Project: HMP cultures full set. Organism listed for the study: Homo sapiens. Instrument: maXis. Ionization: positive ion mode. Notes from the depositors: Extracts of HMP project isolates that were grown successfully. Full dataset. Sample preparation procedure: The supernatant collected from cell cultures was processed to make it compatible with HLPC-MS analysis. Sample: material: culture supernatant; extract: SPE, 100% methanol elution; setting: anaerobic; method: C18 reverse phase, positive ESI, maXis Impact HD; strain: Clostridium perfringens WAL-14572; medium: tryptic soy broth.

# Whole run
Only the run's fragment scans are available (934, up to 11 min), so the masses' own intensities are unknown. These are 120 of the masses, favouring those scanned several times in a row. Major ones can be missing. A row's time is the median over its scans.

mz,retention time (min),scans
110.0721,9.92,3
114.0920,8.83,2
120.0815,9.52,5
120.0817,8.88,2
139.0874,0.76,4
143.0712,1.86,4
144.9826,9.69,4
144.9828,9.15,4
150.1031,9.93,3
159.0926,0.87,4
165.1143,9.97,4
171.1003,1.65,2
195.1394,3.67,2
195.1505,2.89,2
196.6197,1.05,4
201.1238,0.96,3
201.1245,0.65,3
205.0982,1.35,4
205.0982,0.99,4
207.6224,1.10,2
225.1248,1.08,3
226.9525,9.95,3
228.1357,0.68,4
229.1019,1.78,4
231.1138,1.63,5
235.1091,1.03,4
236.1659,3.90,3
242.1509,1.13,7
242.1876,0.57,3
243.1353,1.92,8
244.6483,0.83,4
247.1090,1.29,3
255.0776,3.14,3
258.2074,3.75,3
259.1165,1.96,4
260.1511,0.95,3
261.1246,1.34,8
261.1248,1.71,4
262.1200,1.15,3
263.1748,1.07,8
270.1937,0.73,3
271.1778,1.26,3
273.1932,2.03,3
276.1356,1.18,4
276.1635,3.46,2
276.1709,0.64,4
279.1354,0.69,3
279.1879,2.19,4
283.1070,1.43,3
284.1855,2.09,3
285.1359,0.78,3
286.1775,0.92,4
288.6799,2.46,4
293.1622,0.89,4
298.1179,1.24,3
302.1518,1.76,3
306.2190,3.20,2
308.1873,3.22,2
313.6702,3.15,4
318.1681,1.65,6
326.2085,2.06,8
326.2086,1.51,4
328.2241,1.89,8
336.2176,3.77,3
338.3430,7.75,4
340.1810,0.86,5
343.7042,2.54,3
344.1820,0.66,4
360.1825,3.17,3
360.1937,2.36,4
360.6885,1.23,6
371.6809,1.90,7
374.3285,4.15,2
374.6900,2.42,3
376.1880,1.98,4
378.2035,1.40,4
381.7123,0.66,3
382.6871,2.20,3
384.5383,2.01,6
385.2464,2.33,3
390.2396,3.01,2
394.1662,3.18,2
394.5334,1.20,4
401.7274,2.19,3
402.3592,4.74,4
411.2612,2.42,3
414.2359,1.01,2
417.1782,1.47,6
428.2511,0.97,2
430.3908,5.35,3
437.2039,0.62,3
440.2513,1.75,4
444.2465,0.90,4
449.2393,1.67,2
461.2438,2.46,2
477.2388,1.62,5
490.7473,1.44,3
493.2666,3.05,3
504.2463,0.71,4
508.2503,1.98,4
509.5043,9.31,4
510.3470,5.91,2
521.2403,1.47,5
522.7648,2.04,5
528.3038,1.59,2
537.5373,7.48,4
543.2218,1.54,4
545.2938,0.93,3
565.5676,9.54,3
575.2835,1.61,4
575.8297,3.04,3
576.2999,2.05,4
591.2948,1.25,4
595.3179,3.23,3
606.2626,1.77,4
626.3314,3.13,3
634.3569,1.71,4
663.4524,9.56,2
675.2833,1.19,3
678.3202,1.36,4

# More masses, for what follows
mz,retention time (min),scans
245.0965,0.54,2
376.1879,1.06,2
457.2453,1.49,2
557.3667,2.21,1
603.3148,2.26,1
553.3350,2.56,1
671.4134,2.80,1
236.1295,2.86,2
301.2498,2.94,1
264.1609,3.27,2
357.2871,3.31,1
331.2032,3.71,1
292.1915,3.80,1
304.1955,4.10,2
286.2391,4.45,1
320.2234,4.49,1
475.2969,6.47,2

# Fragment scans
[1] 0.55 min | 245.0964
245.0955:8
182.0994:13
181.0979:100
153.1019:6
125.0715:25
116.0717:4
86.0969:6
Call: Tentatively Cyclo(L-Pro-OMet), C[S+]([O-])CCC1NC(=O)C2CCCN2C1=O or a related isomer (C10H16N2O3S, [M+H]+). Class: Carboxylic acids and derivatives.

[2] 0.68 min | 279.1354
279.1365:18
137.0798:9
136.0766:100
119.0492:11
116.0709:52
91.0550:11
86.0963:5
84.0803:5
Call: tyrosyl-proline, C14H18N2O4, [M+H]+, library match (level 2). SMILES NC(Cc1ccc(O)cc1)C(=O)N1CCCC1C(=O)O. Compound class: Carboxylic acids and derivatives.

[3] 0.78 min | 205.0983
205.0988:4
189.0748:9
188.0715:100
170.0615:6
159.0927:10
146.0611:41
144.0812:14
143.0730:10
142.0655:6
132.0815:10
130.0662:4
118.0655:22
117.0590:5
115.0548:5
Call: C11H12N2O2, seen as [M+H]+. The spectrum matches Tryptophan, NC(Cc1c[nH]c2ccccc12)C(=O)O (MSI level 2). Alternative with the same formula: O=C(O)CNCc1c[nH]c2ccccc12. Compound class: Organoheterocyclic compounds > Indoles and derivatives.

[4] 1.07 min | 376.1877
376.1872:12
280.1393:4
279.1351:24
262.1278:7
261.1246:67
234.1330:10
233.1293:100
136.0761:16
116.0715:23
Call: [M+H]+ of C19H25N3O5; probably Pro-Tyr-Pro, O=C(NC(Cc1ccc(O)cc1)C(=O)N1CCCC1C(=O)O)C1CCCN1 or a near isomer.

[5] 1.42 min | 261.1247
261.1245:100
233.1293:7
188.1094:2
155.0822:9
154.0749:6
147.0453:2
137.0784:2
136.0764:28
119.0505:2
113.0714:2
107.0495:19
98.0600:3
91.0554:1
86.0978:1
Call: Tentative: cyclo(tyrosyl-prolyl) (C14H16N2O3, [M+H]+), c1cc(CC2N=C(O)C3CCCN3C2=O)ccc1O, or a close isomer. Class: Organic acids and derivatives > Carboxylic acids and derivatives.

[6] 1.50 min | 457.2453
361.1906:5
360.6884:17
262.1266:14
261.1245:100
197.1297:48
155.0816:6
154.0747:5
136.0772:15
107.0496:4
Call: Tentatively Mabetailiamide, CC(C)C1NC(=O)C2CCCN2C(=O)C(Cc2ccc(O)cc2)NC(=O)C2CCCN2C1=O or a related isomer (C24H32N4O5, [M+H]+). Class: Carboxylic acids and derivatives.

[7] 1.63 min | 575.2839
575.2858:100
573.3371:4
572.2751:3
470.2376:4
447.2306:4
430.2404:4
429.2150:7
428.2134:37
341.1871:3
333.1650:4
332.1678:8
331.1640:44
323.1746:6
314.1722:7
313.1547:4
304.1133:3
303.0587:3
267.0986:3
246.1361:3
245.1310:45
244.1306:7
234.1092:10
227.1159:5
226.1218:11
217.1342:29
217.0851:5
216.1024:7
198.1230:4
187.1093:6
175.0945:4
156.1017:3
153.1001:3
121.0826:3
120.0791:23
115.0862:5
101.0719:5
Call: [M+H]+ of C27H38N6O8; probably NC(=O)CCC(NC(=O)C1CCCN1C(=O)C1CCCN1C(=O)C(N)Cc1ccccc1)C(=O)NC(CO)C(=O)O or a near isomer. Class: Polypeptides.

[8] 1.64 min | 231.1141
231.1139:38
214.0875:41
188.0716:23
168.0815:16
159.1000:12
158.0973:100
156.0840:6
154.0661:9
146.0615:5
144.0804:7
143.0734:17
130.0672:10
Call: C13H14N2O2, seen as [M+H]+. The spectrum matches Tetrahydroharman-3-carboxylic acid, [nH]1c2c(c3ccccc13)CC(C(=O)O)NC2C (MSI level 2). Compound class: Harmala alkaloids.

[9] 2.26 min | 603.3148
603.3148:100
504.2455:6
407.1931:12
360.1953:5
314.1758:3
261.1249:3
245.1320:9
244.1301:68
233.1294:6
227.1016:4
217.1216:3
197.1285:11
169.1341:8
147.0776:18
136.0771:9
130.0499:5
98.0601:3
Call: [M+H]+ of C29H42N6O8; probably CC(C)C(N)C(=O)N1CCCC1C(=O)NC(Cc1ccc(O)cc1)C(=O)N1CCCC1C(=O)NC(CCC(N)=O)C(=O)O or a near isomer. Class: Polypeptides.

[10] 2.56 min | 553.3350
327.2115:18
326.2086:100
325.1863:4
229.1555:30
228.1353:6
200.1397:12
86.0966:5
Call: Tentatively CCC(C)C(NC(=O)C(N)CC(N)=O)C(=O)N1CCCC1C(=O)N1CCCC1C(=O)NC(CC(C)C)C(=O)O or a related isomer (C26H44N6O7, [M+H]+). Class: Polypeptides.

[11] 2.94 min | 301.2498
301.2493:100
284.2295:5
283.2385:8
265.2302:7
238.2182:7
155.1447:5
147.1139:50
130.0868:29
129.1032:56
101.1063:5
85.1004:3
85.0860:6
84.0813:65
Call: Losses from the precursor: H2O to 283.2385. Tentatively Lys-C10:0, CCCCCCCCCC(=O)NC(CCCCN)C(=O)O (C16H32N2O3, [M+H]+). Class: Carboxylic acids and derivatives.
Chance of each structure for C16H32N2O3 [M+H]+: Lys-C10:0, CCCCCCCCCC(=O)NC(CCCCN)C(=O)O 0.64; not listed 0.36

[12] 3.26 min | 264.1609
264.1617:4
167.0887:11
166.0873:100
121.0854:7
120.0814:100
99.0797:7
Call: C15H21NO3, seen as [M+H]+. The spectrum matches Phe-C6:0, CCCCCC(=O)NC(Cc1ccccc1)C(=O)O (MSI level 2).

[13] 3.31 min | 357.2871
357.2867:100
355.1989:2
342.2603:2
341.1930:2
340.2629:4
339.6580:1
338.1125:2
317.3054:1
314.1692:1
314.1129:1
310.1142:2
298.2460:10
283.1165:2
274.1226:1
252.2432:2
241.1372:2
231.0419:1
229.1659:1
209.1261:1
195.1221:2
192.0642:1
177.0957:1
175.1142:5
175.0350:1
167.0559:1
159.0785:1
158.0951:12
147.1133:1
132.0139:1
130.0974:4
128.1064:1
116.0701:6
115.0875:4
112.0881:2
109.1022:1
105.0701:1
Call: Tentatively Arg-C12:0, CCCCCCCCCCCC(=O)NC(CCCNC(=N)N)C(=O)O or a related isomer (C18H36N4O3, [M+H]+).

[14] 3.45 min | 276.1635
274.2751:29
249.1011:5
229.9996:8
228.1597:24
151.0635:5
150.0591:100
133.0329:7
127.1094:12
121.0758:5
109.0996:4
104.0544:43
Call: Losses from the precursor: CH4S to 228.1597. [M+H]+ of C13H25NO3S; probably Met-C8:0, CCCCCCCC(=O)NC(CCSC)C(=O)O or a near isomer. This scan alone may not settle the call.
Chance of each structure for C13H25NO3S [M+H]+: Met-C8:0, CCCCCCCC(=O)NC(CCSC)C(=O)O 0.35; not listed 0.65

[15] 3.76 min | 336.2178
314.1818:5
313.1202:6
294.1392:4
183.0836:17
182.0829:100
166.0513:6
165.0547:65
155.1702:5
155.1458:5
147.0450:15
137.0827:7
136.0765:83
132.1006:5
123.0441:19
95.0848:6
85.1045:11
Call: Tentative: C10:0 N-Acyl Tyrosine (C19H29NO4, [M+H]+), CCCCCCCCCC(=O)NC(Cc1ccc(O)cc1)C(=O)O, or a close isomer. Class: Organic acids and derivatives > Carboxylic acids and derivatives.

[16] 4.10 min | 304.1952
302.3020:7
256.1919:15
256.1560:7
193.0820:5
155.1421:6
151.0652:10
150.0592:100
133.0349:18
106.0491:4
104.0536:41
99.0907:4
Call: Losses from the precursor: CH4S to 256.1919. [M+H]+ of C15H29NO3S; probably 2-(decanoylamino)-4-methylsulfanylbutanoic acid, CCCCCCCCCC(=O)NC(CCSC)C(=O)O or a near isomer. Class: Carboxylic acids and derivatives. This scan alone may not settle the call.
Chance of each structure for C15H29NO3S [M+H]+: 2-(decanoylamino)-4-methylsulfanylbutanoic acid, CCCCCCCCCC(=O)NC(CCSC)C(=O)O 0.29; not listed 0.71

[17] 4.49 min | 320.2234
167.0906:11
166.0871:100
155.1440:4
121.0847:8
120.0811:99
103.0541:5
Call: Putatively Phe-C10:0 (C19H29NO3, [M+H]+): CCCCCCCCCC(=O)NC(Cc1ccccc1)C(=O)O

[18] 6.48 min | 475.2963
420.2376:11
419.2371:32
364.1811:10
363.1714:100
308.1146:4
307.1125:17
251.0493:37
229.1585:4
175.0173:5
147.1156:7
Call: Tentatively bis(2,4-ditert-butylphenyl) hydrogen phosphate, CC(C)(C)c1ccc(OP(=O)(O)Oc2ccc(C(C)(C)C)cc2C(C)(C)C)c(C(C)(C)C)c1 (C28H43O4P, [M+H]+). Class: Organic phosphoric acids and derivatives.
Chance of each structure for C28H43O4P [M+H]+: bis(2,4-ditert-butylphenyl) hydrogen phosphate, CC(C)(C)c1ccc(OP(=O)(O)Oc2ccc(C(C)(C)C)cc2C(C)(C)C)c(C(C)(C)C)c1 0.55; not listed 0.45

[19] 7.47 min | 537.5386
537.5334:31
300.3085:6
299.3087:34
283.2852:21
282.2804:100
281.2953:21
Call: Tentatively N-[2-(hexadecanoylamino)ethyl]hexadecanamide, CCCCCCCCCCCCCCCC(=O)NCCNC(=O)CCCCCCCCCCCCCCC or a related isomer (C34H68N2O2, [M+H]+). Class: Fatty Acyls.

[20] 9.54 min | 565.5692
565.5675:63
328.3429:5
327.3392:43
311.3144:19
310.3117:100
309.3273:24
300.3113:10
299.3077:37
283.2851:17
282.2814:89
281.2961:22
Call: [M+H]+ of C36H72N2O2; probably N-[2-(hexadecanoylamino)ethyl]octadecanamide, CCCCCCCCCCCCCCCCCC(=O)NCCNC(=O)CCCCCCCCCCCCCCC or a near isomer. Class: Fatty Acyls.

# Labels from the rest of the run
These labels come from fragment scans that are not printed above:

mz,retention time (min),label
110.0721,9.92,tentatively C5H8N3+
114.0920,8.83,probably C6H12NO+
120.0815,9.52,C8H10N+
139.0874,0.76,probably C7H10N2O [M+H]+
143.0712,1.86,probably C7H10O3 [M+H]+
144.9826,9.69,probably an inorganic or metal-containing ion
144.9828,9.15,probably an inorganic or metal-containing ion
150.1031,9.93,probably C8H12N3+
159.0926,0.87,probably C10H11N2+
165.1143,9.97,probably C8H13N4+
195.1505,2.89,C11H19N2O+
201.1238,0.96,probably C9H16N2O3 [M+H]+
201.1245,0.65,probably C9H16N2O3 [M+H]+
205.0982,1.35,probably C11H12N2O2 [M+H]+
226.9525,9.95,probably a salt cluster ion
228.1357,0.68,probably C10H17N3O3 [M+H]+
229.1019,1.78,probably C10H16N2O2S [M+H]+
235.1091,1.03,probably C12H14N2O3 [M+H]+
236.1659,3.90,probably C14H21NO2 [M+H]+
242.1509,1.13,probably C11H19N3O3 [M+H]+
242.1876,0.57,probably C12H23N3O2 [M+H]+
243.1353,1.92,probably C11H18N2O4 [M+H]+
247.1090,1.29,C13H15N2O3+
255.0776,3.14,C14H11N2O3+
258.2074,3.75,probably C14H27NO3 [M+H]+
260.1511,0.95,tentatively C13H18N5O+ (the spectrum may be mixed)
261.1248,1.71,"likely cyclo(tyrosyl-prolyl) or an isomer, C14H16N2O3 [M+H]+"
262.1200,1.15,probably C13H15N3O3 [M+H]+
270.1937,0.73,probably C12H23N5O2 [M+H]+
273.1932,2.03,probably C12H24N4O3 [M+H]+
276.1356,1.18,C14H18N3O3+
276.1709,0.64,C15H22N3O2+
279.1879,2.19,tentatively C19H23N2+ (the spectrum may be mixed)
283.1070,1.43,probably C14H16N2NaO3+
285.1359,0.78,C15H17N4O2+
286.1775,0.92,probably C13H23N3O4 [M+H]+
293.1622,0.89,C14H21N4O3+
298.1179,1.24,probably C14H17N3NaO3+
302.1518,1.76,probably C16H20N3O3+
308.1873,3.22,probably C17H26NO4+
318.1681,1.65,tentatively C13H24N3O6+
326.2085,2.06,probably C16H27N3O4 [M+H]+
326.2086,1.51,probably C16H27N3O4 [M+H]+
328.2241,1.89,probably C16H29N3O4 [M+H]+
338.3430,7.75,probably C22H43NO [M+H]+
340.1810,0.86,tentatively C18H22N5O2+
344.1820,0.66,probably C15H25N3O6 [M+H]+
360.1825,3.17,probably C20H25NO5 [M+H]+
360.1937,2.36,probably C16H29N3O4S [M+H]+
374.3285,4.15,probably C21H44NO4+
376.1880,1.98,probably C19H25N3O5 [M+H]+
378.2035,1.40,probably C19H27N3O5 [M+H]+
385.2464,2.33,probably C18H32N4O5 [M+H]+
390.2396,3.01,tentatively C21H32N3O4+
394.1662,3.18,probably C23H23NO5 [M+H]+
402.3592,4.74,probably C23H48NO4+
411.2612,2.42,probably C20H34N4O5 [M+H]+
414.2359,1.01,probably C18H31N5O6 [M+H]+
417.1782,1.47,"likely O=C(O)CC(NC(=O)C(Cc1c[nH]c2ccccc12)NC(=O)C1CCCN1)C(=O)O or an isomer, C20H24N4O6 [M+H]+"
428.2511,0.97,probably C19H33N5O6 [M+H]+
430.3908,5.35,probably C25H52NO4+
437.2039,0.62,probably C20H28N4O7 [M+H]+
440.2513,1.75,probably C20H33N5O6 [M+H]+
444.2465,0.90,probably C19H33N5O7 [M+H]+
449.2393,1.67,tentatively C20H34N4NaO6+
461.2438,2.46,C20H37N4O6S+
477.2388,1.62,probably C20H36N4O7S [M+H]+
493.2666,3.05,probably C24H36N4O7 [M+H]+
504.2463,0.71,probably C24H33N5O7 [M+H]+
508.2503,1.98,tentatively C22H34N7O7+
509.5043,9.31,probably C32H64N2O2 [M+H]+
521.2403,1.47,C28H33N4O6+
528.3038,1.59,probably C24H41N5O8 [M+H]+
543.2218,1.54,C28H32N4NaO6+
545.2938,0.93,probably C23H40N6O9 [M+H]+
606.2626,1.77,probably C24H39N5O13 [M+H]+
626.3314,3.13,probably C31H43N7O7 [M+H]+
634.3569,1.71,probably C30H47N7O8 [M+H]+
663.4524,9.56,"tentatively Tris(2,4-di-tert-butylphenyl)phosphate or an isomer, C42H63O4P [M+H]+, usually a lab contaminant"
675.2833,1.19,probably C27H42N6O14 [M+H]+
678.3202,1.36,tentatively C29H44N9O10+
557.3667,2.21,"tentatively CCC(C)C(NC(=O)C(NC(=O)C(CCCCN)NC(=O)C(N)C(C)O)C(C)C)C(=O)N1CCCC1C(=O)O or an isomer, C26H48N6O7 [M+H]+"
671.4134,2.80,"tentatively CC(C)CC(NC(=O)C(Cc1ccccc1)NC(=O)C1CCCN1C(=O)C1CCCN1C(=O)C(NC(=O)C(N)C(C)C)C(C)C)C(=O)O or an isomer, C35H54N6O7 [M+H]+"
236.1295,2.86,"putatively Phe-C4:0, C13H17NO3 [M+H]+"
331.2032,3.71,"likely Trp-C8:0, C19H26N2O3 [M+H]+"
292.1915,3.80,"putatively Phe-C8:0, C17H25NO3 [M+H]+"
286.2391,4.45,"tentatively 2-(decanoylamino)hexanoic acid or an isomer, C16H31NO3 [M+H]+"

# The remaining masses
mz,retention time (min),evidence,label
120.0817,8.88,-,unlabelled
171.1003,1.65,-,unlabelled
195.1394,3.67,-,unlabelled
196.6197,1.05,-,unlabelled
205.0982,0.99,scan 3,"putatively Tryptophan or an isomer, C11H12N2O2 [M+H]+"
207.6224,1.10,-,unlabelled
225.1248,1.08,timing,probably [M+H-NH3]+ of the molecule that gives 242.1509 (C11H19N3O3)
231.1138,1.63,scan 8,"putatively Tetrahydroharman-3-carboxylic acid, C13H14N2O2 [M+H]+"
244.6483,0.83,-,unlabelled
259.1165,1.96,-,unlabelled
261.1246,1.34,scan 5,"tentatively cyclo(tyrosyl-prolyl) or an isomer, C14H16N2O3 [M+H]+"
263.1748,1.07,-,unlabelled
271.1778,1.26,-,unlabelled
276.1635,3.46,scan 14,"likely Met-C8:0 or an isomer, C13H25NO3S [M+H]+"
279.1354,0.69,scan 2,"putatively tyrosyl-proline, C14H18N2O4 [M+H]+"
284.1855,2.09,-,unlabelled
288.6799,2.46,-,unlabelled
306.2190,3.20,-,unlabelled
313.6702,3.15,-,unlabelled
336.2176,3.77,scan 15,"tentatively C10:0 N-Acyl Tyrosine or an isomer, C19H29NO4 [M+H]+"
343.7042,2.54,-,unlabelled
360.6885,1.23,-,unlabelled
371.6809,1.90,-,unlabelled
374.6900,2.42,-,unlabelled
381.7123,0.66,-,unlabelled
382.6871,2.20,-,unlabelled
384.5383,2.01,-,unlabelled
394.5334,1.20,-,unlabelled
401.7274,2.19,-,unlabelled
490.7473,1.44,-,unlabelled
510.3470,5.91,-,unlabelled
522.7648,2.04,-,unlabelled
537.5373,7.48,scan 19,"tentatively N-[2-(hexadecanoylamino)ethyl]hexadecanamide or an isomer, C34H68N2O2 [M+H]+, usually a lab contaminant"
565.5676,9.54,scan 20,"likely N-[2-(hexadecanoylamino)ethyl]octadecanamide or an isomer, C36H72N2O2 [M+H]+, usually a lab contaminant"
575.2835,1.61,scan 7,"likely NC(=O)CCC(NC(=O)C1CCCN1C(=O)C1CCCN1C(=O)C(N)Cc1ccccc1)C(=O)NC(CO)C(=O)O or an isomer, C27H38N6O8 [M+H]+"
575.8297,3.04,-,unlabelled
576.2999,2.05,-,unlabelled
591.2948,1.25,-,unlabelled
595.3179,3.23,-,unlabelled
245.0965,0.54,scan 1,"tentatively Cyclo(L-Pro-OMet) or an isomer, C10H16N2O3S [M+H]+"
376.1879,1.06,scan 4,"likely Pro-Tyr-Pro or an isomer, C19H25N3O5 [M+H]+"
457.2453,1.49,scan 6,"tentatively Mabetailiamide or an isomer, C24H32N4O5 [M+H]+"
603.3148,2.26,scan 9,"likely CC(C)C(N)C(=O)N1CCCC1C(=O)NC(Cc1ccc(O)cc1)C(=O)N1CCCC1C(=O)NC(CCC(N)=O)C(=O)O or an isomer, C29H42N6O8 [M+H]+"
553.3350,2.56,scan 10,"tentatively CCC(C)C(NC(=O)C(N)CC(N)=O)C(=O)N1CCCC1C(=O)N1CCCC1C(=O)NC(CC(C)C)C(=O)O or an isomer, C26H44N6O7 [M+H]+"
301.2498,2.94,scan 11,"tentatively Lys-C10:0, C16H32N2O3 [M+H]+"
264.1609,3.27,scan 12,"putatively Phe-C6:0, C15H21NO3 [M+H]+"
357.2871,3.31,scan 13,"tentatively Arg-C12:0 or an isomer, C18H36N4O3 [M+H]+"
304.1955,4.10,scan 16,"likely 2-(decanoylamino)-4-methylsulfanylbutanoic acid or an isomer, C15H29NO3S [M+H]+"
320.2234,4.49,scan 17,"putatively Phe-C10:0, C19H29NO3 [M+H]+"
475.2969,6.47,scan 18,"tentatively bis(2,4-ditert-butylphenyl) hydrogen phosphate, C28H43O4P [M+H]+, usually a lab contaminant"

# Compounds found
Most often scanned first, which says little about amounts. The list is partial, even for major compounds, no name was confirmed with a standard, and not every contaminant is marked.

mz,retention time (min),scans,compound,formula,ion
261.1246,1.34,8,tentatively cyclo(tyrosyl-prolyl) or an isomer,C14H16N2O3,[M+H]+
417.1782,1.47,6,likely O=C(O)CC(NC(=O)C(Cc1c[nH]c2ccccc12)NC(=O)C1CCCN1)C(=O)O or an isomer,C20H24N4O6,[M+H]+
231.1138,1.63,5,putatively Tetrahydroharman-3-carboxylic acid,C13H14N2O2,[M+H]+
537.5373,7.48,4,"tentatively N-[2-(hexadecanoylamino)ethyl]hexadecanamide or an isomer, usually a lab contaminant",C34H68N2O2,[M+H]+
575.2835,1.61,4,likely NC(=O)CCC(NC(=O)C1CCCN1C(=O)C1CCCN1C(=O)C(N)Cc1ccccc1)C(=O)NC(CO)C(=O)O or an isomer,C27H38N6O8,[M+H]+
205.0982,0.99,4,putatively Tryptophan or an isomer,C11H12N2O2,[M+H]+
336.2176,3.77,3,tentatively C10:0 N-Acyl Tyrosine or an isomer,C19H29NO4,[M+H]+
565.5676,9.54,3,"likely N-[2-(hexadecanoylamino)ethyl]octadecanamide or an isomer, usually a lab contaminant",C36H72N2O2,[M+H]+
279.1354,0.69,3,putatively tyrosyl-proline,C14H18N2O4,[M+H]+
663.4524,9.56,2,"tentatively Tris(2,4-di-tert-butylphenyl)phosphate or an isomer, usually a lab contaminant",C42H63O4P,[M+H]+
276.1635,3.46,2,likely Met-C8:0 or an isomer,C13H25NO3S,[M+H]+
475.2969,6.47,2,"tentatively bis(2,4-ditert-butylphenyl) hydrogen phosphate, usually a lab contaminant",C28H43O4P,[M+H]+
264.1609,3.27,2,putatively Phe-C6:0,C15H21NO3,[M+H]+
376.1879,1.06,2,likely Pro-Tyr-Pro or an isomer,C19H25N3O5,[M+H]+
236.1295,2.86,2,putatively Phe-C4:0,C13H17NO3,[M+H]+
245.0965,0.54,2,tentatively Cyclo(L-Pro-OMet) or an isomer,C10H16N2O3S,[M+H]+
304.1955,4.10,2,likely 2-(decanoylamino)-4-methylsulfanylbutanoic acid or an isomer,C15H29NO3S,[M+H]+
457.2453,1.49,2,tentatively Mabetailiamide or an isomer,C24H32N4O5,[M+H]+
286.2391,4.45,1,tentatively 2-(decanoylamino)hexanoic acid or an isomer,C16H31NO3,[M+H]+
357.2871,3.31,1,tentatively Arg-C12:0 or an isomer,C18H36N4O3,[M+H]+
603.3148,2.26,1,likely CC(C)C(N)C(=O)N1CCCC1C(=O)NC(Cc1ccc(O)cc1)C(=O)N1CCCC1C(=O)NC(CCC(N)=O)C(=O)O or an isomer,C29H42N6O8,[M+H]+
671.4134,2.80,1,tentatively CC(C)CC(NC(=O)C(Cc1ccccc1)NC(=O)C1CCCN1C(=O)C1CCCN1C(=O)C(NC(=O)C(N)C(C)C)C(C)C)C(=O)O or an isomer,C35H54N6O7,[M+H]+
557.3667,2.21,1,tentatively CCC(C)C(NC(=O)C(NC(=O)C(CCCCN)NC(=O)C(N)C(C)O)C(C)C)C(=O)N1CCCC1C(=O)O or an isomer,C26H48N6O7,[M+H]+
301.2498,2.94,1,tentatively Lys-C10:0,C16H32N2O3,[M+H]+
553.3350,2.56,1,tentatively CCC(C)C(NC(=O)C(N)CC(N)=O)C(=O)N1CCCC1C(=O)N1CCCC1C(=O)NC(CC(C)C)C(=O)O or an isomer,C26H44N6O7,[M+H]+
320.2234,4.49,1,putatively Phe-C10:0,C19H29NO3,[M+H]+
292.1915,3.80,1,putatively Phe-C8:0,C17H25NO3,[M+H]+
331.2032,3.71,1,likely Trp-C8:0,C19H26N2O3,[M+H]+